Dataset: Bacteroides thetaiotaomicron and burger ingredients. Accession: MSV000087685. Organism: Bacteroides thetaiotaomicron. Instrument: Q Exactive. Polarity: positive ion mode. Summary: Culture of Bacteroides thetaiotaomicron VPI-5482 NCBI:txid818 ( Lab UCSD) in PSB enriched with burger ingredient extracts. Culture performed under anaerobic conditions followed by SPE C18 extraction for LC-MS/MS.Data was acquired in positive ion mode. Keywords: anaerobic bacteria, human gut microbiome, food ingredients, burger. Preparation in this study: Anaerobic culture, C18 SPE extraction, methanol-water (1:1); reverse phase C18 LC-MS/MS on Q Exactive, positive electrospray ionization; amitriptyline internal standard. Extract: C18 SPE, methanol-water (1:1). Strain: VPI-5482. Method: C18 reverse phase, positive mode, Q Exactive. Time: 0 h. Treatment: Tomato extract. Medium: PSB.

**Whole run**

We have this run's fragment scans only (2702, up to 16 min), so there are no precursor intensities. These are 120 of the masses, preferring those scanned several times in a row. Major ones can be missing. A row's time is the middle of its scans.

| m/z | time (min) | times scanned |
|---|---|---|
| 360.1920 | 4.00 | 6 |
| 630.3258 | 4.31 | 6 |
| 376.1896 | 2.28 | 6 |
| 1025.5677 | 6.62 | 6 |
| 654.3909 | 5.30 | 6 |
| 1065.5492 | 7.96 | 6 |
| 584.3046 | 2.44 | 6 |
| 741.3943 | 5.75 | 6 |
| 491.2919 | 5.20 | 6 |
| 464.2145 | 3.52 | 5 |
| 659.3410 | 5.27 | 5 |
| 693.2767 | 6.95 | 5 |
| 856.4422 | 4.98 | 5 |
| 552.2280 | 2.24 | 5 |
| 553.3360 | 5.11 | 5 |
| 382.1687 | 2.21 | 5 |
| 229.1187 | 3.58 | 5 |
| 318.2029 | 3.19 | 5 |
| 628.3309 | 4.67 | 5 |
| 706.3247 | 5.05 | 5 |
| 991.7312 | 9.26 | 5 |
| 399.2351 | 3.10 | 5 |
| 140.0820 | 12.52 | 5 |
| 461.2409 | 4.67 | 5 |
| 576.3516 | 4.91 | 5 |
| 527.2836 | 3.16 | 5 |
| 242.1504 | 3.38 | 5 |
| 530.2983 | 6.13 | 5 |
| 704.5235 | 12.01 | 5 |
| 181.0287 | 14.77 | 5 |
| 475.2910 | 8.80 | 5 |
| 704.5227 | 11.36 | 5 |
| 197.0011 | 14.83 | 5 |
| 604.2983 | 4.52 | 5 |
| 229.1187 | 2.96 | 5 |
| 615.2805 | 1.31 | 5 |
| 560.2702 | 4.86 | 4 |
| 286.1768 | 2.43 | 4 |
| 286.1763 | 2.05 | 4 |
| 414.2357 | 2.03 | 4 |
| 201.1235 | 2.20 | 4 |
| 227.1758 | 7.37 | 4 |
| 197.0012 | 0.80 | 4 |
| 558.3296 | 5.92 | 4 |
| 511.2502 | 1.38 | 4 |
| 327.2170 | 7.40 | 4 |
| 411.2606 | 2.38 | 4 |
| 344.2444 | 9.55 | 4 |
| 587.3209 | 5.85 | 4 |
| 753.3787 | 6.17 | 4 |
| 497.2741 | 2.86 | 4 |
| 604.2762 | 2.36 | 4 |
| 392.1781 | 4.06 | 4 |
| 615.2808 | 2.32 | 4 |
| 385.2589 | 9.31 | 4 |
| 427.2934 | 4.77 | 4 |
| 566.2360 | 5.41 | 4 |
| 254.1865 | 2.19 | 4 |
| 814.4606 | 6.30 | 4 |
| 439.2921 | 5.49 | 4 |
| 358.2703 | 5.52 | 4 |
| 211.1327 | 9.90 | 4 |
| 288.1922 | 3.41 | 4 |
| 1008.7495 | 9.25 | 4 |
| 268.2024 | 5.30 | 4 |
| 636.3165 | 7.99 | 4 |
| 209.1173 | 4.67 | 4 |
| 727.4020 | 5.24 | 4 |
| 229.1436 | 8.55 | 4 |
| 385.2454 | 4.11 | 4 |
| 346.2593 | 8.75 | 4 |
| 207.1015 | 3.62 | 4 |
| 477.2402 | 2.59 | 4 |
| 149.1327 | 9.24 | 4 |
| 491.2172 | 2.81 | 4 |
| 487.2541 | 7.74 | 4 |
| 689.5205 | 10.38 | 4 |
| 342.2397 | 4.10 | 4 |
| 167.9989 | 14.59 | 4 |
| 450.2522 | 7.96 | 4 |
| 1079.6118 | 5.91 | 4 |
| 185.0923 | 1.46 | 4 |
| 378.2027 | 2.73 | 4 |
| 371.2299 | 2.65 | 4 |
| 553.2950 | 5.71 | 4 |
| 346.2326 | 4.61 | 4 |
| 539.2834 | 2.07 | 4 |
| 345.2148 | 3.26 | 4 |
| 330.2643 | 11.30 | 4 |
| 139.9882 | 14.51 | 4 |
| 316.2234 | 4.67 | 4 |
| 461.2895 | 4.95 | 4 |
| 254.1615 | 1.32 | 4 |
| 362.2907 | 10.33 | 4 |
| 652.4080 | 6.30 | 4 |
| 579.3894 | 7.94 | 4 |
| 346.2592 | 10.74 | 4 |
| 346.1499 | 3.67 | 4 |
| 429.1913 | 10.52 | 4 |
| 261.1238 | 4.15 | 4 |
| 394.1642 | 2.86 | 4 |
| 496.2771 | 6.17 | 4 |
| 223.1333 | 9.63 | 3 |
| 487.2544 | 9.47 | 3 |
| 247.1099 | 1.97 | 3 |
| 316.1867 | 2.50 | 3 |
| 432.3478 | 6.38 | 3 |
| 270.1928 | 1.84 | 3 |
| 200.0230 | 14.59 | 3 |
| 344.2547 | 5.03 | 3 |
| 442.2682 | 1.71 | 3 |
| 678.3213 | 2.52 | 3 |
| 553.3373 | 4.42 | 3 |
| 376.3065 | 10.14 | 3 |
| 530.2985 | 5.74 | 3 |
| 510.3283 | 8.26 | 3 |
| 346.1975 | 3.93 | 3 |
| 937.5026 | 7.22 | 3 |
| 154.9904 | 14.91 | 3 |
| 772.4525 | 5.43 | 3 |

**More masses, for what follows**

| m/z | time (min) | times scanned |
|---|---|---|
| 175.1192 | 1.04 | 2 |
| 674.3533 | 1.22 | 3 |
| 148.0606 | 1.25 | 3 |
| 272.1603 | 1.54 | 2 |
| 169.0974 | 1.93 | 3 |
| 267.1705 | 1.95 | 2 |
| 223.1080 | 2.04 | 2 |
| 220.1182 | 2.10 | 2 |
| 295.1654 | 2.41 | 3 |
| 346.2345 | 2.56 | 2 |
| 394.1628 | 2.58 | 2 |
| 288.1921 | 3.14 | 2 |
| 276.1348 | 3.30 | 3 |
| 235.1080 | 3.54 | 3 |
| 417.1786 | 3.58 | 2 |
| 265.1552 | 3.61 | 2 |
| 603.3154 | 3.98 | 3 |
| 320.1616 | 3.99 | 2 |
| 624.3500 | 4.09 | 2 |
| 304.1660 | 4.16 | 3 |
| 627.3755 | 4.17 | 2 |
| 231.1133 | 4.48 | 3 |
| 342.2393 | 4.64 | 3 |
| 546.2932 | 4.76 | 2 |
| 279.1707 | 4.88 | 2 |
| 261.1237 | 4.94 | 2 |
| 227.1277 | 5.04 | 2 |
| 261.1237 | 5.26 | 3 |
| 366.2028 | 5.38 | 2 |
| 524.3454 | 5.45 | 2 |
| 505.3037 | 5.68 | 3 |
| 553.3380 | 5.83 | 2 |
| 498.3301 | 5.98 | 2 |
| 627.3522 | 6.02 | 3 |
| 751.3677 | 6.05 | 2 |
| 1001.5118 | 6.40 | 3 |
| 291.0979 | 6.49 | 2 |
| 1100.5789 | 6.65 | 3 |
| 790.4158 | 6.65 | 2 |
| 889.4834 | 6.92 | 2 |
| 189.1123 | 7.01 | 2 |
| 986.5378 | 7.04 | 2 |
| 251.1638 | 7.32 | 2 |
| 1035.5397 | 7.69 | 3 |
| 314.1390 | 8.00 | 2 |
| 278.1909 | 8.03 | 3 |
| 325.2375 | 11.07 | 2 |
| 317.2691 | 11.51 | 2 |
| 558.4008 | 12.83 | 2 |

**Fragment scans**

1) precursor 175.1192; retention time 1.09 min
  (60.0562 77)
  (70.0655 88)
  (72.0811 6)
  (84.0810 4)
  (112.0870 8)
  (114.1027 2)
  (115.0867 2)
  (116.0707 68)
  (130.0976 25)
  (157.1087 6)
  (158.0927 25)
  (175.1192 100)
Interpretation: [M+H]+, C6H14N4O2, N=C(N)NCCCC(N)C(=O)O, Arginine [level 2] A positional isomer or stereoisomer could give the same spectrum. Class: Carboxylic acids and derivatives.
Peak assignments:
175.1192: C6H15N4O2+ precursor
158.0927: C6H12N3O2+ loss of NH3
157.1087: C6H13N4O+ loss of H2O
130.0976: C5H12N3O+ loss of CH3NO
116.0707: C5H10NO2+ (*CCCC(N)C(=O)O)
115.0867: C5H11N2O+ loss of CH4N2O
114.1027: C5H12N3+ loss of CH3NO2
112.0870: C5H10N3+ loss of CH5NO2
72.0811: C4H10N+ loss of C2H5N3O2
70.0655: C4H8N+ loss of C2H7N3O2

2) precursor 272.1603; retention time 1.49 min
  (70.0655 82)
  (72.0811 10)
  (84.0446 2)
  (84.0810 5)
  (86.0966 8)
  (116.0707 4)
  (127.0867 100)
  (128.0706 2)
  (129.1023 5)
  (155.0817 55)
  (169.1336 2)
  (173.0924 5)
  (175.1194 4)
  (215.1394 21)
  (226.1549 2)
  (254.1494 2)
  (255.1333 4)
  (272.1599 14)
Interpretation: [M+H]+ of C12H21N3O4; a weak lead is Gly-Pro-Val, CC(C)C(NC(=O)C1CCCN1C(=O)CN)C(=O)O or something close to it. Class: Polypeptides.
Peak assignments:
272.1599: C12H22N3O4+ precursor
255.1333: C12H19N2O4+ loss of NH3
215.1394: C10H19N2O3+ loss of C2H3NO
173.0924: C7H13N2O3+ loss of C5H9NO
155.0817: C7H11N2O2+ loss of C5H11NO2
129.1023: C6H13N2O+ loss of C6H9NO3
127.0867: C6H11N2O+ loss of C6H11NO3
116.0707: C5H10NO2+ loss of C7H12N2O2
86.0966: C5H12N+ loss of C7H10N2O4
84.0810: C5H10N+ loss of C7H12N2O4
72.0811: C4H10N+
70.0655: C4H8N+

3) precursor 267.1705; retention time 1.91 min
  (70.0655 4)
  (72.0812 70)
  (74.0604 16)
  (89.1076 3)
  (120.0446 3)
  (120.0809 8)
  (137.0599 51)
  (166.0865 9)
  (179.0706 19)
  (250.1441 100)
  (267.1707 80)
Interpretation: [M+H]+ of C14H22N2O3, probably COc1cc(CCC(=O)NCCCCN)ccc1O. Class: Phenols.
Peak assignments:
267.1707: C14H23N2O3+ precursor
250.1441: C14H20NO3+ loss of NH3
179.0706: C10H11O3+ (*C(=O)CCc1ccc(O)c(OC)c1)
166.0865: C9H12NO2+ loss of C5H11NO
137.0599: C8H9O2+ (*Cc1ccc(O)c(OC)c1)
120.0809: C8H10N+ loss of C6H13NO3
74.0604: C3H8NO+ loss of C11H15NO2
72.0812: C4H10N+ (*CCCCN)
70.0655: C4H8N+ loss of C10H15NO3
Structure candidates for C14H22N2O3 [M+H]+, most likely first:
COc1cc(CCC(=O)NCCCCN)ccc1O: 76%
other: 24%

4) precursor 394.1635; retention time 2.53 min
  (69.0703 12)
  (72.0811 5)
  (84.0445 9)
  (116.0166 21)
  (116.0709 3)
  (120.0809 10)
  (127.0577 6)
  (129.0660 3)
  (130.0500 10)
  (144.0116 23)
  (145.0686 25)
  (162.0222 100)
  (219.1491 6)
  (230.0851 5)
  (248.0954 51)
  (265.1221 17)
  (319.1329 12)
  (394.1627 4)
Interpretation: [M+H]+ of C15H27N3O7S; a weak lead is NC(CCC(=O)NC(CSCCCCCO)C(=O)NCC(=O)O)C(=O)O or something close to it. Class: Carboxylic acids and derivatives.
Peak assignments:
394.1627: C15H28N3O7S+ precursor
319.1329: C13H23N2O5S+ loss of C2H5NO2
265.1221: C10H21N2O4S+ loss of C5H7NO3
248.0954: C10H18NO4S+ loss of C5H10N2O3
230.0851: C10H16NO3S+ loss of C5H12N2O4
219.1491: C13H19N2O+
162.0222: C5H8NO3S+
145.0686: C7H13OS+
144.0116: C5H6NO2S+
130.0500: C5H8NO3+
127.0577: C7H11S+
120.0809: C8H10N+
116.0166: C4H6NOS+
84.0445: C4H6NO+
72.0811: C4H10N+
69.0703: C5H9+
Structure candidates for C15H27N3O7S [M+H]+, most likely first:
NC(CCC(=O)NC(CSCCCCCO)C(=O)NCC(=O)O)C(=O)O: 16%
CC(C)(CCO)SCC(NC(=O)CCC(N)C(=O)O)C(=O)NCC(=O)O: 8%
CCCC(O)CSCC(NC(=O)CCC(N)C(=O)O)C(=O)NCC(=O)O: 4%
other: 72%

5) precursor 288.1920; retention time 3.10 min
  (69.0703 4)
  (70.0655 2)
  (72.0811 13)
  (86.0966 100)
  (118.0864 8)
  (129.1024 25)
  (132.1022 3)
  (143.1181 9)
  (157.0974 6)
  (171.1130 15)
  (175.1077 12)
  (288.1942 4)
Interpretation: [M+H]+ of C13H25N3O4; a weak lead is Ile-Gly-Val, CCC(C)C(N)C(=O)NCC(=O)NC(C(=O)O)C(C)C or something close to it. Class: Polypeptides.
Peak assignments:
288.1942: C13H26N3O4+ precursor
175.1077: C7H15N2O3+ loss of C6H11NO
171.1130: C8H15N2O2+ loss of C5H11NO2
157.0974: C7H13N2O2+ loss of C6H13NO2
143.1181: C7H15N2O+ loss of C6H11NO3
129.1024: C6H13N2O+ loss of C7H13NO3
118.0864: C5H12NO2+ loss of C8H14N2O2
86.0966: C5H12N+
72.0811: C4H10N+
69.0703: C5H9+

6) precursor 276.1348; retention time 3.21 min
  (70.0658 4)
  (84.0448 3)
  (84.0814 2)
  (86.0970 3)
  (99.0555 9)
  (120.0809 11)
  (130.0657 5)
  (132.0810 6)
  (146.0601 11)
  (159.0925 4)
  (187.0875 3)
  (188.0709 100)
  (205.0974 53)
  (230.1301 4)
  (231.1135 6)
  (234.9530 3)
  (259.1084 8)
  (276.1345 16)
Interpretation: [M+H]+ of C14H17N3O3; a weak lead is Alanyl-tryptophan, CC(N)C(=O)NC(Cc1c[nH]c2ccccc12)C(=O)O or something close to it. Class: Carboxylic acids and derivatives.
Peak assignments:
276.1345: C14H18N3O3+ precursor
259.1084: C14H15N2O3+ loss of NH3
231.1135: C13H15N2O2+ loss of CH3NO
205.0974: C11H13N2O2+ loss of C3H5NO
188.0709: C11H10NO2+ loss of C3H8N2O
146.0601: C9H8NO+ loss of C5H10N2O2
132.0810: C9H10N+ loss of C5H8N2O3
130.0657: C9H8N+ loss of C5H10N2O3
120.0809: C8H10N+ loss of C6H8N2O3
99.0555: C4H7N2O+ loss of C10H11NO2
70.0658: C4H8N+

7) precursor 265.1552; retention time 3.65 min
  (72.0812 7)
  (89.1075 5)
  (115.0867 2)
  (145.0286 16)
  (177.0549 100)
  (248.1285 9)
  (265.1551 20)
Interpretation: [M+H]+, C14H20N2O3, COc1cc(C=CC(=O)NCCCCN)ccc1O, Feruloylputrescine [level 2] Stereochemistry is not determined. Class: Phenylpropanoids and polyketides > Cinnamic acids and derivatives.
Peak assignments:
265.1551: C14H21N2O3+ precursor
248.1285: C14H18NO3+ loss of NH3
177.0549: C10H9O3+ feruloyl acylium
145.0286: C9H5O2+
115.0867: C5H11N2O+ (*C(=O)NCCCCN)
89.1075: C4H13N2+ (*NCCCCN)
72.0812: C4H10N+ (*CCCCN)

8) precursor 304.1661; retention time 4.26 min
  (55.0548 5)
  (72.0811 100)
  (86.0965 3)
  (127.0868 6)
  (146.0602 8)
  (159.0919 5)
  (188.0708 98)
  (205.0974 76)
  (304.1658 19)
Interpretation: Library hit: Val-trp; C16H21N3O3; [M+H]+; CC(C)C(N)C(=O)NC(Cc1c[nH]c2ccccc12)C(=O)O. Isomers are not excluded. Class: Organic acids and derivatives / Carboxylic acids and derivatives.
Peak assignments:
304.1658: C16H22N3O3+ precursor
205.0974: C11H13N2O2+ (*NC(Cc1c[nH]c2ccccc12)C(=O)O)
188.0708: C11H10NO2+ (*C(Cc1c[nH]c2ccccc12)C(=O)O)
159.0919: C10H11N2+ tryptophan immonium
146.0602: C9H8NO+ loss of C7H14N2O2
127.0868: C6H11N2O+ loss of C10H11NO2
86.0965: C5H12N+
72.0811: C4H10N+ valine immonium
55.0548: C4H7+

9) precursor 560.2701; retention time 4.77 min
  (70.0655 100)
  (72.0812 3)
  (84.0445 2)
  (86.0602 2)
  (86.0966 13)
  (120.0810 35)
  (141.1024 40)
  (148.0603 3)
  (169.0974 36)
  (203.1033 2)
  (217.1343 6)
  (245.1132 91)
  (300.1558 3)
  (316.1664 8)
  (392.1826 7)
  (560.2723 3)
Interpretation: [M+H]+ of C27H37N5O8; probably CC(N)C(=O)N1CCCC1C(=O)NC(Cc1ccccc1)C(=O)N1CCCC1C(=O)NC(CCC(=O)O)C(=O)O or a near isomer. Class: Polypeptides.
Peak assignments:
560.2723: C27H38N5O8+ precursor
392.1826: C19H26N3O6+ loss of C8H12N2O2
316.1664: C17H22N3O3+
245.1132: C10H17N2O5+
217.1343: C13H17N2O+
169.0974: C8H13N2O2+
141.1024: C7H13N2O+
120.0810: C8H10N+
86.0966: C5H12N+
70.0655: C4H8N+

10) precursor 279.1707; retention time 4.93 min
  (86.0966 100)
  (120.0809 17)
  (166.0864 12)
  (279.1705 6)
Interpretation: [M+H]+ of C15H22N2O3; a weak lead is H-Leu-Phe-OH, CC(C)CC(N)C(=O)NC(Cc1ccccc1)C(=O)O or something close to it. Class: Carboxylic acids and derivatives.
Peak assignments:
279.1705: C15H23N2O3+ precursor
166.0864: C9H12NO2+ loss of C6H11NO
120.0809: C8H10N+ loss of C7H13NO3
86.0966: C5H12N+ loss of C10H11NO3

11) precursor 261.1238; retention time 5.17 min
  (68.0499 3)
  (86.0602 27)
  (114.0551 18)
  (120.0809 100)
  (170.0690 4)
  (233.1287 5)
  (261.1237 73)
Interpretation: Level 3: C14H16N2O3 | [M+H]+ | cyclo(Phe-4-Hyp) or isomer | O=C1NC(Cc2ccccc2)C(=O)N2CC(O)CC12 The spectrum does not separate it from cyclo(-L-Phe-D-6-Hyp) (O=C1C(Cc2ccccc2)NC(=O)C2(O)CCCN12). Class: Organic acids and derivatives > Carboxylic acids and derivatives.
Peak assignments:
261.1237: C14H17N2O3+ precursor
233.1287: C13H17N2O2+ loss of CO
120.0809: C8H10N+ loss of C6H7NO3
114.0551: C5H8NO2+ loss of C9H9NO

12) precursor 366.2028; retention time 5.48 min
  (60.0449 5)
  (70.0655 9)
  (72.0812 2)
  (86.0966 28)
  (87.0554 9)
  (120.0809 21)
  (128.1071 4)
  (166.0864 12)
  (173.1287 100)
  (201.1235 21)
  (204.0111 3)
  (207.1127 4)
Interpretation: [M+H]+ of C18H27N3O5; a weak lead is Ser-Leu-Phe, CC(C)CC(NC(=O)C(N)CO)C(=O)NC(Cc1ccccc1)C(=O)O or something close to it. Class: Polypeptides.
Peak assignments:
207.1127: C11H15N2O2+ loss of C7H13NO3
201.1235: C9H17N2O3+ loss of C9H11NO2
173.1287: C8H17N2O2+ loss of C10H11NO3
166.0864: C9H12NO2+
120.0809: C8H10N+
87.0554: C3H7N2O+
86.0966: C5H12N+
70.0655: C4H8N+
60.0449: C2H6NO+
Structure candidates for C18H27N3O5 [M+H]+, most likely first:
Ser-Leu-Phe, CC(C)CC(NC(=O)C(N)CO)C(=O)NC(Cc1ccccc1)C(=O)O: 26%
Ser-Ile-Phe, CCC(C)C(NC(=O)C(N)CO)C(=O)NC(Cc1ccccc1)C(=O)O: 7%
other: 67%

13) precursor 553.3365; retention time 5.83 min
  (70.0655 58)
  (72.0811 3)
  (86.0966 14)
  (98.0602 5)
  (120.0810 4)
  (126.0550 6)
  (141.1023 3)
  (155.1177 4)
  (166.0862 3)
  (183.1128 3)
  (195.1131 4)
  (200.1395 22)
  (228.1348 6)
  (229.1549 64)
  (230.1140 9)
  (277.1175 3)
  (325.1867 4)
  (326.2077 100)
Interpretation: [M+H]+ of C26H44N6O7; a weak lead is CCC(C)C(NC(=O)C(N)CC(N)=O)C(=O)N1CCCC1C(=O)N1CCCC1C(=O)NC(CC(C)C)C(=O)O or something close to it. Class: Polypeptides. This scan alone may not settle the call.
Peak assignments:
326.2077: C16H28N3O4+
230.1140: C9H16N3O4+
229.1549: C11H21N2O3+
228.1348: C10H18N3O3+
200.1395: C9H18N3O2+
155.1177: C8H15N2O+
126.0550: C6H8NO2+
98.0602: C5H8NO+
86.0966: C5H12N+
70.0655: C4H8N+
Structure candidates for C26H44N6O7 [M+H]+, most likely first:
CCC(C)C(NC(=O)C(N)CC(N)=O)C(=O)N1CCCC1C(=O)N1CCCC1C(=O)NC(CC(C)C)C(=O)O: 28%
CCC(C)C(NC(=O)C1CCCN1C(=O)C1CCCN1C(=O)C(NC(=O)C(N)CC(N)=O)C(C)CC)C(=O)O (in silico): 8%
other: 64%

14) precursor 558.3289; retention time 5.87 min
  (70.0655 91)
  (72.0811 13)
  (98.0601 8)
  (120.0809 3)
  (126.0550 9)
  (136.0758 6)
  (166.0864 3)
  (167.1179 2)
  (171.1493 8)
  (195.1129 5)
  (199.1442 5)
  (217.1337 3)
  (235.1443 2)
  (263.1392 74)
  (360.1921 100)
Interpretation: [M+H]+ of C29H43N5O6; probably CC(C)C(N)C(=O)NC(C(=O)N1CCCC1C(=O)N1CCCC1C(=O)NC(Cc1ccccc1)C(=O)O)C(C)C or a near isomer. Class: Polypeptides.
Peak assignments:
360.1921: C19H26N3O4+ loss of C10H18N2O2
263.1392: C14H19N2O3+
199.1442: C10H19N2O2+
195.1129: C10H15N2O2+
171.1493: C9H19N2O+
136.0758: C8H10NO+
126.0550: C6H8NO2+
98.0601: C5H8NO+
72.0811: C4H10N+
70.0655: C4H8N+

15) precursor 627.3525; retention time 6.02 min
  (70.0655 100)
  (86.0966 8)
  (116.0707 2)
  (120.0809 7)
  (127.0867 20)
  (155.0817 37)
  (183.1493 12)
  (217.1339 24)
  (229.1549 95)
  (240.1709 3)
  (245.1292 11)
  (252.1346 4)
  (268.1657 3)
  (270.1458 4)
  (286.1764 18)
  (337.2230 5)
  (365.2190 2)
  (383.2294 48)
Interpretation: [M+H]+ of C32H46N6O7; probably Isoleucine, L-prolyl-phenylalanyl-prolylglycyl-prolyl-, CCC(C)C(NC(=O)C1CCCN1C(=O)CNC(=O)C1CCCN1C(=O)C(Cc1ccccc1)NC(=O)C1CCCN1)C(=O)O or a near isomer. Class: Polypeptides.
Peak assignments:
383.2294: C18H31N4O5+
286.1764: C13H24N3O4+
252.1346: C12H18N3O3+
245.1292: C14H17N2O2+
229.1549: C11H21N2O3+
217.1339: C13H17N2O+
183.1493: C10H19N2O+
155.0817: C7H11N2O2+
127.0867: C6H11N2O+
120.0809: C8H10N+
86.0966: C5H12N+
70.0655: C4H8N+

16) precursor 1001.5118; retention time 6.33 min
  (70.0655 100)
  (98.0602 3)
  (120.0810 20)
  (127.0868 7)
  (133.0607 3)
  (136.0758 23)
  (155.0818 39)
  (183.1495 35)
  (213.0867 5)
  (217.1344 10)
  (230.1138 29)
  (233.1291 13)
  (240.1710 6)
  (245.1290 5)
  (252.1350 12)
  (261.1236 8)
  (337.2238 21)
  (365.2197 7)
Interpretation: [M+H]+ of C50H68N10O12; a weak lead is CCC(C)C(NC(=O)C1CCCN1C(=O)CNC(=O)C1CCCN1C(=O)C(Cc1ccccc1)NC(=O)C1CCCN1C(=O)C(N)Cc1ccc(O)cc1)C(=O)N1CCCC1C(=O)NC(CC(N)=O)C(=O)O or something close to it.
Peak assignments:
337.2238: C17H29N4O3+
261.1236: C14H17N2O3+
252.1350: C12H18N3O3+
245.1290: C14H17N2O2+
240.1710: C12H22N3O2+
233.1291: C13H17N2O2+
230.1138: C9H16N3O4+
217.1344: C13H17N2O+
213.0867: C9H13N2O4+
183.1495: C10H19N2O+
155.0818: C7H11N2O2+
136.0758: C8H10NO+
127.0868: C6H11N2O+
120.0810: C8H10N+
70.0655: C4H8N+
Structure candidates for C50H68N10O12 [M+H]+, most likely first:
CCC(C)C(NC(=O)C1CCCN1C(=O)CNC(=O)C1CCCN1C(=O)C(Cc1ccccc1)NC(=O)C1CCCN1C(=O)C(N)Cc1ccc(O)cc1)C(=O)N1CCCC1C(=O)NC(CC(N)=O)C(=O)O: 41%
other: 59%

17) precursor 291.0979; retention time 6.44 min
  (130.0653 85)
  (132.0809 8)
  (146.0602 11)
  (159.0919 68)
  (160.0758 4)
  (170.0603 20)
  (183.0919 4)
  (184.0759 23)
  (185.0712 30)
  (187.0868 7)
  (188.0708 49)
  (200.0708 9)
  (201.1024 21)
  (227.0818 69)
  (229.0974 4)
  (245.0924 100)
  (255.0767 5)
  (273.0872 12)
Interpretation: [M+H]+ of C14H14N2O5; best candidate, uncertain: Malonyltryptophan, O=C(O)CC(=O)NC(Cc1c[nH]c2ccccc12)C(=O)O. Class: Carboxylic acids and derivatives.
Peak assignments:
273.0872: C14H13N2O4+ loss of H2O
255.0767: C14H11N2O3+ loss of 2 H2O
245.0924: C13H13N2O3+ loss of CH2O2
227.0818: C13H11N2O2+ loss of CH2O2 + H2O
201.1024: C12H13N2O+ loss of C2H2O4
200.0708: C12H10NO2+ loss of C2H5NO3
188.0708: C11H10NO2+ loss of C3H5NO3
187.0868: C11H11N2O+ loss of C3H4O4
185.0712: C11H9N2O+ loss of C3H6O4
184.0759: C12H10NO+ loss of C2H5NO4
183.0919: C12H11N2+ loss of C2H4O5
170.0603: C11H8NO+ loss of C3H7NO4
159.0919: C10H11N2+ loss of C4H4O5
146.0602: C9H8NO+ loss of C5H7NO4
132.0809: C9H10N+ loss of C5H5NO5
130.0653: C9H8N+ loss of C5H7NO5
Structure candidates for C14H14N2O5 [M+H]+, most likely first:
Malonyltryptophan, O=C(O)CC(=O)NC(Cc1c[nH]c2ccccc12)C(=O)O: 68%
other: 32%

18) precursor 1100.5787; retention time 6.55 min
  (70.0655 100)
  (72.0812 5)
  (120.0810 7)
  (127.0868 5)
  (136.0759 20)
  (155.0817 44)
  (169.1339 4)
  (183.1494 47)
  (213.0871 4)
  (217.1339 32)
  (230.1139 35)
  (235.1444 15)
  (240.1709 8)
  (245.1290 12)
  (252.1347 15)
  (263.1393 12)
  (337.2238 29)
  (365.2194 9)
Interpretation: [M+H]+ of C55H77N11O13; a weak lead is CCC(C)C(NC(=O)C1CCCN1C(=O)CNC(=O)C1CCCN1C(=O)C(Cc1ccccc1)NC(=O)C1CCCN1C(=O)C(Cc1ccc(O)cc1)NC(=O)C(N)C(C)C)C(=O)N1CCCC1C(=O)NC(CC(N)=O)C(=O)O or something close to it. Class: Carboxylic acids and derivatives.
Peak assignments:
337.2238: C17H29N4O3+
263.1393: C14H19N2O3+
252.1347: C12H18N3O3+
245.1290: C14H17N2O2+
240.1709: C12H22N3O2+
235.1444: C13H19N2O2+
230.1139: C9H16N3O4+
217.1339: C13H17N2O+
213.0871: C9H13N2O4+
183.1494: C10H19N2O+
155.0817: C7H11N2O2+
136.0759: C8H10NO+
127.0868: C6H11N2O+
120.0810: C8H10N+
72.0812: C4H10N+
70.0655: C4H8N+

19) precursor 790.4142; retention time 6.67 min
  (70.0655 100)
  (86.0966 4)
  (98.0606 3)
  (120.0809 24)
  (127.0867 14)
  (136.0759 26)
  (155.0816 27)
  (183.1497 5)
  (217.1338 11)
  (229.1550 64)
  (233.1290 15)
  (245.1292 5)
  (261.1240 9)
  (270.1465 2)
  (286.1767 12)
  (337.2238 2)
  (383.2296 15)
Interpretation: [M+H]+ of C41H55N7O9; a weak lead is CCC(C)C(NC(=O)C1CCCN1C(=O)CNC(=O)C1CCCN1C(=O)C(Cc1ccccc1)NC(=O)C1CCCN1C(=O)C(N)Cc1ccc(O)cc1)C(=O)O or something close to it.
Peak assignments:
383.2296: C18H31N4O5+
286.1767: C13H24N3O4+
261.1240: C14H17N2O3+
245.1292: C14H17N2O2+
233.1290: C13H17N2O2+
229.1550: C11H21N2O3+
217.1338: C13H17N2O+
183.1497: C10H19N2O+
155.0816: C7H11N2O2+
136.0759: C8H10NO+
127.0867: C6H11N2O+
120.0809: C8H10N+
70.0655: C4H8N+

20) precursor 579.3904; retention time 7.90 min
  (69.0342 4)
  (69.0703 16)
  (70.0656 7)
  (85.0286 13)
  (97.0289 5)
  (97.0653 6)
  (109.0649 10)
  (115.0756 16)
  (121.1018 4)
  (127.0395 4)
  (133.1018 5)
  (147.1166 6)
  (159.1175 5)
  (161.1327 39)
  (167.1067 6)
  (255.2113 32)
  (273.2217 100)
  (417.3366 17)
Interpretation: Tentative: Timosaponin a1 (C33H54O8, [M+H]+), C12CCC3CC(OC4OC(CO)C(O)C(O)C4O)CCC3(C)C1CCC1(C)C2CC2OC3(CCC(C)CO3)C(C)C21, or a close isomer. (Steroids and steroid derivatives).
Peak assignments:
273.2217: C19H29O+
255.2113: C19H27+
161.1327: C12H17+
159.1175: C12H15+
147.1166: C11H15+
133.1018: C10H13+
127.0395: C6H7O3+
121.1018: C9H13+
115.0756: C6H11O2+
97.0289: C5H5O2+
85.0286: C4H5O2+
69.0703: C5H9+

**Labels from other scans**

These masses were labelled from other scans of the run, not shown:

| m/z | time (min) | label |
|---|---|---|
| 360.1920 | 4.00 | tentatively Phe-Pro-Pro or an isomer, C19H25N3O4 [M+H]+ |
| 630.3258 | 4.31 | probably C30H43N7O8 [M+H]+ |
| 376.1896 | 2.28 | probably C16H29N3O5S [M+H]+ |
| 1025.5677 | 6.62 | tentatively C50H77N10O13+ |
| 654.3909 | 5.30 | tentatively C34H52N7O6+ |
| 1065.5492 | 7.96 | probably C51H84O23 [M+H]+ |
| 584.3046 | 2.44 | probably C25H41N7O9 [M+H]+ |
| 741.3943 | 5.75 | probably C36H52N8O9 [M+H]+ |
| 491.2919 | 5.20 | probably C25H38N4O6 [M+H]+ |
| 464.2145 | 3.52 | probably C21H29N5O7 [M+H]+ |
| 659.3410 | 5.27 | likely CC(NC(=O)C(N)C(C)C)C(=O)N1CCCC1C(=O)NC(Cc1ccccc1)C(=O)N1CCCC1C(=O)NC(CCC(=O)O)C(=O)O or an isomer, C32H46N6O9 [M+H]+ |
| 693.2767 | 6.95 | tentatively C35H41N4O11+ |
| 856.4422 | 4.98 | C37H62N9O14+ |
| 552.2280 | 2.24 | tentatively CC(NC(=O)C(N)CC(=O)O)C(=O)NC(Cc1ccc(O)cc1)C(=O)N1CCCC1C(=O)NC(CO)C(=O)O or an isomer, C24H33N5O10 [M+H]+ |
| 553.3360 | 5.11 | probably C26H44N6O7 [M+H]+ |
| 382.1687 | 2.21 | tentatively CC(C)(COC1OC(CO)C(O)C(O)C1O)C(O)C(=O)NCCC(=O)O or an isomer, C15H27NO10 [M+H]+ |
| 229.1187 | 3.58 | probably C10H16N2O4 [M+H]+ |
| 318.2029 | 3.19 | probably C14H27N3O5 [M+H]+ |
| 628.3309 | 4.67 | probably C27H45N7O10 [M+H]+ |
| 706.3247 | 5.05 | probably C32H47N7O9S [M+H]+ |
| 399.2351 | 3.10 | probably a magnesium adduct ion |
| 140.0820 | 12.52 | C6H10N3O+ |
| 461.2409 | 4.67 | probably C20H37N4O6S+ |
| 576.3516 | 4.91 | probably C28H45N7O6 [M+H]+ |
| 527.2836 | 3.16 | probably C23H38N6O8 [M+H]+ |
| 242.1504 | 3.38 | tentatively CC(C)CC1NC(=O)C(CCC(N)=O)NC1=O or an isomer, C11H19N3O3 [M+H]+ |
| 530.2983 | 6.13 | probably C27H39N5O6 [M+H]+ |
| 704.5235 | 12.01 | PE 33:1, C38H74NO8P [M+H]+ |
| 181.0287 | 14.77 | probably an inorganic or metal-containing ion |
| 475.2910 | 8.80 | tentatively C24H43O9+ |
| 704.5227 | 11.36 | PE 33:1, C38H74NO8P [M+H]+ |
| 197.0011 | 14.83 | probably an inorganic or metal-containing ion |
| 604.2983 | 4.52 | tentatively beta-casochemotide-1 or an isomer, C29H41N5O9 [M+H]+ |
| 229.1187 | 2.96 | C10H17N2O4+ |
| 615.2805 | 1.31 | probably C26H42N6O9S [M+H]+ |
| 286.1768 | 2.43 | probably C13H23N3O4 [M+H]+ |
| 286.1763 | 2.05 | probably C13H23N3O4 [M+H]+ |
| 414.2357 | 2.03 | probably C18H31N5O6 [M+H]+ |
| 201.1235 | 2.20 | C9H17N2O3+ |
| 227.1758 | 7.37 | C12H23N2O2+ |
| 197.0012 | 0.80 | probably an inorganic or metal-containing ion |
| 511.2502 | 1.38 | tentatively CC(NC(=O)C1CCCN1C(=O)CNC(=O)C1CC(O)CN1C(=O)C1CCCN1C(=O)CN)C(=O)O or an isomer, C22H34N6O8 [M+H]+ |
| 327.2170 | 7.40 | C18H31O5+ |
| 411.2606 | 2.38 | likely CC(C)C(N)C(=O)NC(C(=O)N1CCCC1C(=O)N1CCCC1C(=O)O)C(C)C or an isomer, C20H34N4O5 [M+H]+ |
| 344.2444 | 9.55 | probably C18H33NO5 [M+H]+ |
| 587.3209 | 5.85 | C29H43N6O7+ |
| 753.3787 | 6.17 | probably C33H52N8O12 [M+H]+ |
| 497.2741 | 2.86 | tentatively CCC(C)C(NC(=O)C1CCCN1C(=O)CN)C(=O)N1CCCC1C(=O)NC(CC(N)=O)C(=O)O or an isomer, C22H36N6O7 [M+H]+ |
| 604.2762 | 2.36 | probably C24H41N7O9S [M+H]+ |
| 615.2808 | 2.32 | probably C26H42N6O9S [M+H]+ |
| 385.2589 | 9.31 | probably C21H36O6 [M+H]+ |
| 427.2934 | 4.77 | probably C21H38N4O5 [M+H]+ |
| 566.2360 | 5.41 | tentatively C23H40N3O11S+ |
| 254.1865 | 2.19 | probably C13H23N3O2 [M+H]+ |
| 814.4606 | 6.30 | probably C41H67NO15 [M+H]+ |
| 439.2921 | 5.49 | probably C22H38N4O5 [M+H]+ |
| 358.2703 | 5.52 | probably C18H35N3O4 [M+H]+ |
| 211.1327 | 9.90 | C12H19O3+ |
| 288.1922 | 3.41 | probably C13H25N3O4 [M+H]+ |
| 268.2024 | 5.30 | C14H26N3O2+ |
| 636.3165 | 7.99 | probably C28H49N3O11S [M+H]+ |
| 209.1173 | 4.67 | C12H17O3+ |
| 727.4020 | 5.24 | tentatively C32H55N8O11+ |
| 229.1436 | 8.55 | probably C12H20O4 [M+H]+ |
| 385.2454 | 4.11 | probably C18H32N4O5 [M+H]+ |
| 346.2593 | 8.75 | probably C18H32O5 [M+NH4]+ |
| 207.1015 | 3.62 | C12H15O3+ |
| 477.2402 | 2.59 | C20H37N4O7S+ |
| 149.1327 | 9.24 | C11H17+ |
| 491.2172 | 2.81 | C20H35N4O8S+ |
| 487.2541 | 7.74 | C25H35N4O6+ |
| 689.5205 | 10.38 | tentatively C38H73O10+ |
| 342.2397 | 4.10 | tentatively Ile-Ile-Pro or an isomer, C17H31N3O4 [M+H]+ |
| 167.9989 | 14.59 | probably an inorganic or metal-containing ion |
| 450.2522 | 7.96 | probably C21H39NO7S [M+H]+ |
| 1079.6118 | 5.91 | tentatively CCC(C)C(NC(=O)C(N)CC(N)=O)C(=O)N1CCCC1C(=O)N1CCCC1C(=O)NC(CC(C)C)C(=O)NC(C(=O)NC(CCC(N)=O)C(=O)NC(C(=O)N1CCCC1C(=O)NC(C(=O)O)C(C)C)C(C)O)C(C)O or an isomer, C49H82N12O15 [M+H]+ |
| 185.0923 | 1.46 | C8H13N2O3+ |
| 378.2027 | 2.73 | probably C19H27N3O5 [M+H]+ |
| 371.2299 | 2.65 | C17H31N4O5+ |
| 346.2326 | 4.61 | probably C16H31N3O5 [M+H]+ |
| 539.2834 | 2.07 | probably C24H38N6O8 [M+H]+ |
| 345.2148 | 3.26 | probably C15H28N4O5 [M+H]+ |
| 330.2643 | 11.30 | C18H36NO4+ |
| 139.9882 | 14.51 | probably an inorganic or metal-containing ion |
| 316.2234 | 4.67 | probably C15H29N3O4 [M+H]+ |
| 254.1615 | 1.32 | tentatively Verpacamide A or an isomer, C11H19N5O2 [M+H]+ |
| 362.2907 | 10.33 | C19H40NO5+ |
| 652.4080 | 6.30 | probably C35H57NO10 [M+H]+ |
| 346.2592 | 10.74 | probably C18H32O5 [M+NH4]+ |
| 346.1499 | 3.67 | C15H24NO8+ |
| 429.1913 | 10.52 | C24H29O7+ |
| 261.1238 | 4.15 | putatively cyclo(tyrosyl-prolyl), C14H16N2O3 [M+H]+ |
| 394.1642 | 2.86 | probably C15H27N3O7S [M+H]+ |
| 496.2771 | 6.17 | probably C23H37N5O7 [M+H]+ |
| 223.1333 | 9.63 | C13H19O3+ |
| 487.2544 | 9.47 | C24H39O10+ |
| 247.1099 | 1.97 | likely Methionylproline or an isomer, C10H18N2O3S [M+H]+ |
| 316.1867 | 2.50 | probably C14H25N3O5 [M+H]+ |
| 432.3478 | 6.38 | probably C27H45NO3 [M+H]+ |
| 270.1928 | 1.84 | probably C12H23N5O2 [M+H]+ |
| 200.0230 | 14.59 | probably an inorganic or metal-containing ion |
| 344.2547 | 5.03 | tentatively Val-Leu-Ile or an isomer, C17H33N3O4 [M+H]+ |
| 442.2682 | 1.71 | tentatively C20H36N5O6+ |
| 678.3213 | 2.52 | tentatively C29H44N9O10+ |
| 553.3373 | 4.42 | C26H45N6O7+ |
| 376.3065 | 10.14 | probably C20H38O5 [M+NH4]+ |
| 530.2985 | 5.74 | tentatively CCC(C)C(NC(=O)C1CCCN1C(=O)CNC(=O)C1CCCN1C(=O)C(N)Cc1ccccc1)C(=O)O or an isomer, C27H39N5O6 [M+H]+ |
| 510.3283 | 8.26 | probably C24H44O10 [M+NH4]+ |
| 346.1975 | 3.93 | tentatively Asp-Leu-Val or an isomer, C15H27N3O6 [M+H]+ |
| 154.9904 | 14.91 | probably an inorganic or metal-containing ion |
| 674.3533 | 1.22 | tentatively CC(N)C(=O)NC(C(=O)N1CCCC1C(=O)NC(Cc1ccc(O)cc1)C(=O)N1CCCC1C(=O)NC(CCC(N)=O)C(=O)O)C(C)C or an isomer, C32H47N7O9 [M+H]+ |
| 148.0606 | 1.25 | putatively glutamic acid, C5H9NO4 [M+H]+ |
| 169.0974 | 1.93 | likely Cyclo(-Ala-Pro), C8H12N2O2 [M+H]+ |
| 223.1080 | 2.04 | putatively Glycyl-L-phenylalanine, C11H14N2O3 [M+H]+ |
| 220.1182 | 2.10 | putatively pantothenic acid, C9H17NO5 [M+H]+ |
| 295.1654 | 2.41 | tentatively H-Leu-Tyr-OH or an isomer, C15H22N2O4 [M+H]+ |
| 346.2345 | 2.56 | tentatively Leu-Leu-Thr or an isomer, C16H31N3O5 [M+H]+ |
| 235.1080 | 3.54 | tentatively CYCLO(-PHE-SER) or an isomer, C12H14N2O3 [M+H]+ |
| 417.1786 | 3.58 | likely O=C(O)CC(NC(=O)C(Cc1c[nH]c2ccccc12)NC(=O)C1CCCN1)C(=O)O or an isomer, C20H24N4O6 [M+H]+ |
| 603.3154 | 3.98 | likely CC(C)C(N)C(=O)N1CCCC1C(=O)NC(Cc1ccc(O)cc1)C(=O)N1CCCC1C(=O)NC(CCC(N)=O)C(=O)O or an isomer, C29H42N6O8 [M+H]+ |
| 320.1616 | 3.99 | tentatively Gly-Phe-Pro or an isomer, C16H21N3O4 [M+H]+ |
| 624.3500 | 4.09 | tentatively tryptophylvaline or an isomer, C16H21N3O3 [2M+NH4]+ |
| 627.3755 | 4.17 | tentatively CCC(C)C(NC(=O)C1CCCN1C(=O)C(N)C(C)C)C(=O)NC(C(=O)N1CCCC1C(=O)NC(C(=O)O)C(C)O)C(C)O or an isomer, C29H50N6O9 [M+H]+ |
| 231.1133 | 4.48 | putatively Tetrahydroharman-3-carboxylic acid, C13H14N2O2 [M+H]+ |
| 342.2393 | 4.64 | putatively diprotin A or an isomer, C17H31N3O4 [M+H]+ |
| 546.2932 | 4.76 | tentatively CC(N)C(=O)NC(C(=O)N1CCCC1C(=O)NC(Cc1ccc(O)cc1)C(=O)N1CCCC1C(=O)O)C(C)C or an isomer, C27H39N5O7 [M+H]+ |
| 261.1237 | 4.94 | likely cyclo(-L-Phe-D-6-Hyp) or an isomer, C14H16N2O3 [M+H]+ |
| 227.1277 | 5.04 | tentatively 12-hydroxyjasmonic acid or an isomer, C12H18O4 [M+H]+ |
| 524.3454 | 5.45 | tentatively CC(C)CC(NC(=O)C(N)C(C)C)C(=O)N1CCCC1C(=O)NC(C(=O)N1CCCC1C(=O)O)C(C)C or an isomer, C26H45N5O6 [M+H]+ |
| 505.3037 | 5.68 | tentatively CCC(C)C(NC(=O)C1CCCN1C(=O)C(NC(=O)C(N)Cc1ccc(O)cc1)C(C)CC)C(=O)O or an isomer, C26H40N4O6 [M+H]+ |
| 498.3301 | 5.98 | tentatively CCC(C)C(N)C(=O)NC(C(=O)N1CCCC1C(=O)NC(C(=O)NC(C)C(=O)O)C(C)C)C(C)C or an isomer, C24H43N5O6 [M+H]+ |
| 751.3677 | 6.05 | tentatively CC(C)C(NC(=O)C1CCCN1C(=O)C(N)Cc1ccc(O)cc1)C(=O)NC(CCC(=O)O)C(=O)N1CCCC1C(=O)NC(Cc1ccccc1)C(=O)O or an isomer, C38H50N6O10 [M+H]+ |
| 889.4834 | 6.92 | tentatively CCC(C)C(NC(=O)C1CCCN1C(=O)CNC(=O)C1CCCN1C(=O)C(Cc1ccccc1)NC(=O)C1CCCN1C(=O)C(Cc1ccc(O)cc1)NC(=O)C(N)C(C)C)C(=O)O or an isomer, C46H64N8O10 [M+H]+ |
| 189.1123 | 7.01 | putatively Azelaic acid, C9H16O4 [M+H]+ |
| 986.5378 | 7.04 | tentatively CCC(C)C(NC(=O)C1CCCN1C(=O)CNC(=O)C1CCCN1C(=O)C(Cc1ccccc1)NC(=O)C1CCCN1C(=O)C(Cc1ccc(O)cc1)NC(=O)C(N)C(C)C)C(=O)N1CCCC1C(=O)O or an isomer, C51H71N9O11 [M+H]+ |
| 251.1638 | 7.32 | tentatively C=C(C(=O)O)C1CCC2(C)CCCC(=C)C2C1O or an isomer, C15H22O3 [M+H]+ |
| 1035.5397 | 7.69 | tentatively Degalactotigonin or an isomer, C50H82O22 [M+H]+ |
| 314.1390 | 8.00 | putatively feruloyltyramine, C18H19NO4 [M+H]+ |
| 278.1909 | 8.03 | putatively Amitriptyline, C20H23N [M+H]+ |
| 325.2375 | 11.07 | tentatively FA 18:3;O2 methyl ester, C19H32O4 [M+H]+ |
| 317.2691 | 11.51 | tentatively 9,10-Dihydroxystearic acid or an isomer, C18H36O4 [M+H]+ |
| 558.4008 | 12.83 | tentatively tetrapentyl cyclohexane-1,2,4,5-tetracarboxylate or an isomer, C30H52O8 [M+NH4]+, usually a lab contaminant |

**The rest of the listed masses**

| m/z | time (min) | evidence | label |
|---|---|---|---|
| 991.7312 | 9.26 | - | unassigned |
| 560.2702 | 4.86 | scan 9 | likely CC(N)C(=O)N1CCCC1C(=O)NC(Cc1ccccc1)C(=O)N1CCCC1C(=O)NC(CCC(=O)O)C(=O)O or an isomer, C27H37N5O8 [M+H]+ |
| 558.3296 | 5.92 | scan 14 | likely CC(C)C(N)C(=O)NC(C(=O)N1CCCC1C(=O)N1CCCC1C(=O)NC(Cc1ccccc1)C(=O)O)C(C)C or an isomer, C29H43N5O6 [M+H]+ |
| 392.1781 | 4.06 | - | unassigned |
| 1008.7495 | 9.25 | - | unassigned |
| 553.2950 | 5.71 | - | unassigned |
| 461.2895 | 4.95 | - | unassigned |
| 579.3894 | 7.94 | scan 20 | tentatively Timosaponin a1 or an isomer, C33H54O8 [M+H]+ |
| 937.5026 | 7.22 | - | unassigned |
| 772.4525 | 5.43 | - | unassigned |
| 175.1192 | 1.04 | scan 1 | putatively Arginine, C6H14N4O2 [M+H]+ |
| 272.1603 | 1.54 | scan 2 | tentatively Gly-Pro-Val or an isomer, C12H21N3O4 [M+H]+ |
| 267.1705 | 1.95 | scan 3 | likely COc1cc(CCC(=O)NCCCCN)ccc1O, C14H22N2O3 [M+H]+ |
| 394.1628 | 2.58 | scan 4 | tentatively NC(CCC(=O)NC(CSCCCCCO)C(=O)NCC(=O)O)C(=O)O or an isomer, C15H27N3O7S [M+H]+ |
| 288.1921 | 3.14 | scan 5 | tentatively Ile-Gly-Val or an isomer, C13H25N3O4 [M+H]+ |
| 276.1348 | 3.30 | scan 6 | tentatively Alanyl-tryptophan or an isomer, C14H17N3O3 [M+H]+ |
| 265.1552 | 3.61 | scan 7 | putatively Feruloylputrescine, C14H20N2O3 [M+H]+ |
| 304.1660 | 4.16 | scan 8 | putatively Val-trp, C16H21N3O3 [M+H]+ |
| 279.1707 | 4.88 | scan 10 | tentatively H-Leu-Phe-OH or an isomer, C15H22N2O3 [M+H]+ |
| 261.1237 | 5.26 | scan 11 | tentatively cyclo(Phe-4-Hyp) or an isomer, C14H16N2O3 [M+H]+ |
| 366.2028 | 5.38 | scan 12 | tentatively Ser-Leu-Phe or an isomer, C18H27N3O5 [M+H]+ |
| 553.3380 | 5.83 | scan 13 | tentatively CCC(C)C(NC(=O)C(N)CC(N)=O)C(=O)N1CCCC1C(=O)N1CCCC1C(=O)NC(CC(C)C)C(=O)O or an isomer, C26H44N6O7 [M+H]+ |
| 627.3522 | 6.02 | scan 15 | likely Isoleucine, L-prolyl-phenylalanyl-prolylglycyl-prolyl- or an isomer, C32H46N6O7 [M+H]+ |
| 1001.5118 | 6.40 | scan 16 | tentatively CCC(C)C(NC(=O)C1CCCN1C(=O)CNC(=O)C1CCCN1C(=O)C(Cc1ccccc1)NC(=O)C1CCCN1C(=O)C(N)Cc1ccc(O)cc1)C(=O)N1CCCC1C(=O)NC(CC(N)=O)C(=O)O or an isomer, C50H68N10O12 [M+H]+ |
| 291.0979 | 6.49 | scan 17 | tentatively Malonyltryptophan, C14H14N2O5 [M+H]+ |
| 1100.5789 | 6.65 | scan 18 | tentatively CCC(C)C(NC(=O)C1CCCN1C(=O)CNC(=O)C1CCCN1C(=O)C(Cc1ccccc1)NC(=O)C1CCCN1C(=O)C(Cc1ccc(O)cc1)NC(=O)C(N)C(C)C)C(=O)N1CCCC1C(=O)NC(CC(N)=O)C(=O)O or an isomer, C55H77N11O13 [M+H]+ |
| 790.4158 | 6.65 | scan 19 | tentatively CCC(C)C(NC(=O)C1CCCN1C(=O)CNC(=O)C1CCCN1C(=O)C(Cc1ccccc1)NC(=O)C1CCCN1C(=O)C(N)Cc1ccc(O)cc1)C(=O)O or an isomer, C41H55N7O9 [M+H]+ |

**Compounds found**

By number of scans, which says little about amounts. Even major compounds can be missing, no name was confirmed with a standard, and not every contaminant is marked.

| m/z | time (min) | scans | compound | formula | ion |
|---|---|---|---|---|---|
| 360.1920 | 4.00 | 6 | tentatively Phe-Pro-Pro or an isomer | C19H25N3O4 | [M+H]+ |
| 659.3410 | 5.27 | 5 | likely CC(NC(=O)C(N)C(C)C)C(=O)N1CCCC1C(=O)NC(Cc1ccccc1)C(=O)N1CCCC1C(=O)NC(CCC(=O)O)C(=O)O or an isomer | C32H46N6O9 | [M+H]+ |
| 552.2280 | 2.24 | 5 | tentatively CC(NC(=O)C(N)CC(=O)O)C(=O)NC(Cc1ccc(O)cc1)C(=O)N1CCCC1C(=O)NC(CO)C(=O)O or an isomer | C24H33N5O10 | [M+H]+ |
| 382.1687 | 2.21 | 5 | tentatively CC(C)(COC1OC(CO)C(O)C(O)C1O)C(O)C(=O)NCCC(=O)O or an isomer | C15H27NO10 | [M+H]+ |
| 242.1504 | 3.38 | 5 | tentatively CC(C)CC1NC(=O)C(CCC(N)=O)NC1=O or an isomer | C11H19N3O3 | [M+H]+ |
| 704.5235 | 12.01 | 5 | PE 33:1 | C38H74NO8P | [M+H]+ |
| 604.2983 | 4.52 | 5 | tentatively beta-casochemotide-1 or an isomer | C29H41N5O9 | [M+H]+ |
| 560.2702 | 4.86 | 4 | likely CC(N)C(=O)N1CCCC1C(=O)NC(Cc1ccccc1)C(=O)N1CCCC1C(=O)NC(CCC(=O)O)C(=O)O or an isomer | C27H37N5O8 | [M+H]+ |
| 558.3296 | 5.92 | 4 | likely CC(C)C(N)C(=O)NC(C(=O)N1CCCC1C(=O)N1CCCC1C(=O)NC(Cc1ccccc1)C(=O)O)C(C)C or an isomer | C29H43N5O6 | [M+H]+ |
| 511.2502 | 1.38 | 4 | tentatively CC(NC(=O)C1CCCN1C(=O)CNC(=O)C1CC(O)CN1C(=O)C1CCCN1C(=O)CN)C(=O)O or an isomer | C22H34N6O8 | [M+H]+ |
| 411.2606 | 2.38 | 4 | likely CC(C)C(N)C(=O)NC(C(=O)N1CCCC1C(=O)N1CCCC1C(=O)O)C(C)C or an isomer | C20H34N4O5 | [M+H]+ |
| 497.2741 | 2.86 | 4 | tentatively CCC(C)C(NC(=O)C1CCCN1C(=O)CN)C(=O)N1CCCC1C(=O)NC(CC(N)=O)C(=O)O or an isomer | C22H36N6O7 | [M+H]+ |
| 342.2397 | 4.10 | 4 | tentatively Ile-Ile-Pro or an isomer | C17H31N3O4 | [M+H]+ |
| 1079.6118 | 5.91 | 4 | tentatively CCC(C)C(NC(=O)C(N)CC(N)=O)C(=O)N1CCCC1C(=O)N1CCCC1C(=O)NC(CC(C)C)C(=O)NC(C(=O)NC(CCC(N)=O)C(=O)NC(C(=O)N1CCCC1C(=O)NC(C(=O)O)C(C)C)C(C)O)C(C)O or an isomer | C49H82N12O15 | [M+H]+ |
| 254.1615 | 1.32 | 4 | tentatively Verpacamide A or an isomer | C11H19N5O2 | [M+H]+ |
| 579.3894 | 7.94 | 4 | tentatively Timosaponin a1 or an isomer | C33H54O8 | [M+H]+ |
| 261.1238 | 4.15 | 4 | putatively cyclo(tyrosyl-prolyl) | C14H16N2O3 | [M+H]+ |
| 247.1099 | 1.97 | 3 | likely Methionylproline or an isomer | C10H18N2O3S | [M+H]+ |
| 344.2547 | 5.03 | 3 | tentatively Val-Leu-Ile or an isomer | C17H33N3O4 | [M+H]+ |
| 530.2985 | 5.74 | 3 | tentatively CCC(C)C(NC(=O)C1CCCN1C(=O)CNC(=O)C1CCCN1C(=O)C(N)Cc1ccccc1)C(=O)O or an isomer | C27H39N5O6 | [M+H]+ |
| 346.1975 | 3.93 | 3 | tentatively Asp-Leu-Val or an isomer | C15H27N3O6 | [M+H]+ |
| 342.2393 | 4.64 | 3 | putatively diprotin A or an isomer | C17H31N3O4 | [M+H]+ |
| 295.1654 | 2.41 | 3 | tentatively H-Leu-Tyr-OH or an isomer | C15H22N2O4 | [M+H]+ |
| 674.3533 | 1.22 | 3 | tentatively CC(N)C(=O)NC(C(=O)N1CCCC1C(=O)NC(Cc1ccc(O)cc1)C(=O)N1CCCC1C(=O)NC(CCC(N)=O)C(=O)O)C(C)C or an isomer | C32H47N7O9 | [M+H]+ |
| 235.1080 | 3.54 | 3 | tentatively CYCLO(-PHE-SER) or an isomer | C12H14N2O3 | [M+H]+ |
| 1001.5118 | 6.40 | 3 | tentatively CCC(C)C(NC(=O)C1CCCN1C(=O)CNC(=O)C1CCCN1C(=O)C(Cc1ccccc1)NC(=O)C1CCCN1C(=O)C(N)Cc1ccc(O)cc1)C(=O)N1CCCC1C(=O)NC(CC(N)=O)C(=O)O or an isomer | C50H68N10O12 | [M+H]+ |
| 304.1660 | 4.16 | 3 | putatively Val-trp | C16H21N3O3 | [M+H]+ |
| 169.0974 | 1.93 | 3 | likely Cyclo(-Ala-Pro) | C8H12N2O2 | [M+H]+ |
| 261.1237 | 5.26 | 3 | tentatively cyclo(Phe-4-Hyp) or an isomer | C14H16N2O3 | [M+H]+ |
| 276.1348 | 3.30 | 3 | tentatively Alanyl-tryptophan or an isomer | C14H17N3O3 | [M+H]+ |
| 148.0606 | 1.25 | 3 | putatively glutamic acid | C5H9NO4 | [M+H]+ |
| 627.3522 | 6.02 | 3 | likely Isoleucine, L-prolyl-phenylalanyl-prolylglycyl-prolyl- or an isomer | C32H46N6O7 | [M+H]+ |
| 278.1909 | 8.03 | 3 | putatively Amitriptyline | C20H23N | [M+H]+ |
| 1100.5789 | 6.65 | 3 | tentatively CCC(C)C(NC(=O)C1CCCN1C(=O)CNC(=O)C1CCCN1C(=O)C(Cc1ccccc1)NC(=O)C1CCCN1C(=O)C(Cc1ccc(O)cc1)NC(=O)C(N)C(C)C)C(=O)N1CCCC1C(=O)NC(CC(N)=O)C(=O)O or an isomer | C55H77N11O13 | [M+H]+ |
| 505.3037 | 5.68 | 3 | tentatively CCC(C)C(NC(=O)C1CCCN1C(=O)C(NC(=O)C(N)Cc1ccc(O)cc1)C(C)CC)C(=O)O or an isomer | C26H40N4O6 | [M+H]+ |
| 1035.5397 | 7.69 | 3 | tentatively Degalactotigonin or an isomer | C50H82O22 | [M+H]+ |
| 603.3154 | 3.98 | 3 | likely CC(C)C(N)C(=O)N1CCCC1C(=O)NC(Cc1ccc(O)cc1)C(=O)N1CCCC1C(=O)NC(CCC(N)=O)C(=O)O or an isomer | C29H42N6O8 | [M+H]+ |
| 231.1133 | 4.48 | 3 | putatively Tetrahydroharman-3-carboxylic acid | C13H14N2O2 | [M+H]+ |
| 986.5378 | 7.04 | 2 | tentatively CCC(C)C(NC(=O)C1CCCN1C(=O)CNC(=O)C1CCCN1C(=O)C(Cc1ccccc1)NC(=O)C1CCCN1C(=O)C(Cc1ccc(O)cc1)NC(=O)C(N)C(C)C)C(=O)N1CCCC1C(=O)O or an isomer | C51H71N9O11 | [M+H]+ |
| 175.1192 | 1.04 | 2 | putatively Arginine | C6H14N4O2 | [M+H]+ |
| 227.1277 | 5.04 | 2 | tentatively 12-hydroxyjasmonic acid or an isomer | C12H18O4 | [M+H]+ |
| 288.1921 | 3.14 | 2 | tentatively Ile-Gly-Val or an isomer | C13H25N3O4 | [M+H]+ |
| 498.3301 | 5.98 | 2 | tentatively CCC(C)C(N)C(=O)NC(C(=O)N1CCCC1C(=O)NC(C(=O)NC(C)C(=O)O)C(C)C)C(C)C or an isomer | C24H43N5O6 | [M+H]+ |
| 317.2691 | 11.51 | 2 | tentatively 9,10-Dihydroxystearic acid or an isomer | C18H36O4 | [M+H]+ |
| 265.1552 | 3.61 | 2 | putatively Feruloylputrescine | C14H20N2O3 | [M+H]+ |
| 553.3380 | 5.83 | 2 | tentatively CCC(C)C(NC(=O)C(N)CC(N)=O)C(=O)N1CCCC1C(=O)N1CCCC1C(=O)NC(CC(C)C)C(=O)O or an isomer | C26H44N6O7 | [M+H]+ |
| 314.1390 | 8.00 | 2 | putatively feruloyltyramine | C18H19NO4 | [M+H]+ |
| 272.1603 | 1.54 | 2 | tentatively Gly-Pro-Val or an isomer | C12H21N3O4 | [M+H]+ |
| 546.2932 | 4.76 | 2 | tentatively CC(N)C(=O)NC(C(=O)N1CCCC1C(=O)NC(Cc1ccc(O)cc1)C(=O)N1CCCC1C(=O)O)C(C)C or an isomer | C27H39N5O7 | [M+H]+ |
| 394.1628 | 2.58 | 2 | tentatively NC(CCC(=O)NC(CSCCCCCO)C(=O)NCC(=O)O)C(=O)O or an isomer | C15H27N3O7S | [M+H]+ |
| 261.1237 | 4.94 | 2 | likely cyclo(-L-Phe-D-6-Hyp) or an isomer | C14H16N2O3 | [M+H]+ |
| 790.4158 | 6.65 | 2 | tentatively CCC(C)C(NC(=O)C1CCCN1C(=O)CNC(=O)C1CCCN1C(=O)C(Cc1ccccc1)NC(=O)C1CCCN1C(=O)C(N)Cc1ccc(O)cc1)C(=O)O or an isomer | C41H55N7O9 | [M+H]+ |
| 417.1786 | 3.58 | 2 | likely O=C(O)CC(NC(=O)C(Cc1c[nH]c2ccccc12)NC(=O)C1CCCN1)C(=O)O or an isomer | C20H24N4O6 | [M+H]+ |
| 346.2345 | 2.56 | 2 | tentatively Leu-Leu-Thr or an isomer | C16H31N3O5 | [M+H]+ |
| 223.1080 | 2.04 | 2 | putatively Glycyl-L-phenylalanine | C11H14N2O3 | [M+H]+ |
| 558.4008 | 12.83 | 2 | tentatively tetrapentyl cyclohexane-1,2,4,5-tetracarboxylate or an isomer, usually a lab contaminant | C30H52O8 | [M+NH4]+ |
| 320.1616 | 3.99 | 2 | tentatively Gly-Phe-Pro or an isomer | C16H21N3O4 | [M+H]+ |
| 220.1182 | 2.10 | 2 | putatively pantothenic acid | C9H17NO5 | [M+H]+ |
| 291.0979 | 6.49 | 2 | tentatively Malonyltryptophan | C14H14N2O5 | [M+H]+ |
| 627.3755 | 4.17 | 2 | tentatively CCC(C)C(NC(=O)C1CCCN1C(=O)C(N)C(C)C)C(=O)NC(C(=O)N1CCCC1C(=O)NC(C(=O)O)C(C)O)C(C)O or an isomer | C29H50N6O9 | [M+H]+ |
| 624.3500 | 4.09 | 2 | tentatively tryptophylvaline or an isomer | C16H21N3O3 | [2M+NH4]+ |
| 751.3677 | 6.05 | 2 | tentatively CC(C)C(NC(=O)C1CCCN1C(=O)C(N)Cc1ccc(O)cc1)C(=O)NC(CCC(=O)O)C(=O)N1CCCC1C(=O)NC(Cc1ccccc1)C(=O)O or an isomer | C38H50N6O10 | [M+H]+ |
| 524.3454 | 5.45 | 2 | tentatively CC(C)CC(NC(=O)C(N)C(C)C)C(=O)N1CCCC1C(=O)NC(C(=O)N1CCCC1C(=O)O)C(C)C or an isomer | C26H45N5O6 | [M+H]+ |
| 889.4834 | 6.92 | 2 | tentatively CCC(C)C(NC(=O)C1CCCN1C(=O)CNC(=O)C1CCCN1C(=O)C(Cc1ccccc1)NC(=O)C1CCCN1C(=O)C(Cc1ccc(O)cc1)NC(=O)C(N)C(C)C)C(=O)O or an isomer | C46H64N8O10 | [M+H]+ |
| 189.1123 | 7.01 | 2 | putatively Azelaic acid | C9H16O4 | [M+H]+ |
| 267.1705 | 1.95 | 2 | likely COc1cc(CCC(=O)NCCCCN)ccc1O | C14H22N2O3 | [M+H]+ |
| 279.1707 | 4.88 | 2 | tentatively H-Leu-Phe-OH or an isomer | C15H22N2O3 | [M+H]+ |
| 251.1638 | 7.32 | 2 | tentatively C=C(C(=O)O)C1CCC2(C)CCCC(=C)C2C1O or an isomer | C15H22O3 | [M+H]+ |
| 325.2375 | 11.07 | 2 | tentatively FA 18:3;O2 methyl ester | C19H32O4 | [M+H]+ |
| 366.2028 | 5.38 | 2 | tentatively Ser-Leu-Phe or an isomer | C18H27N3O5 | [M+H]+ |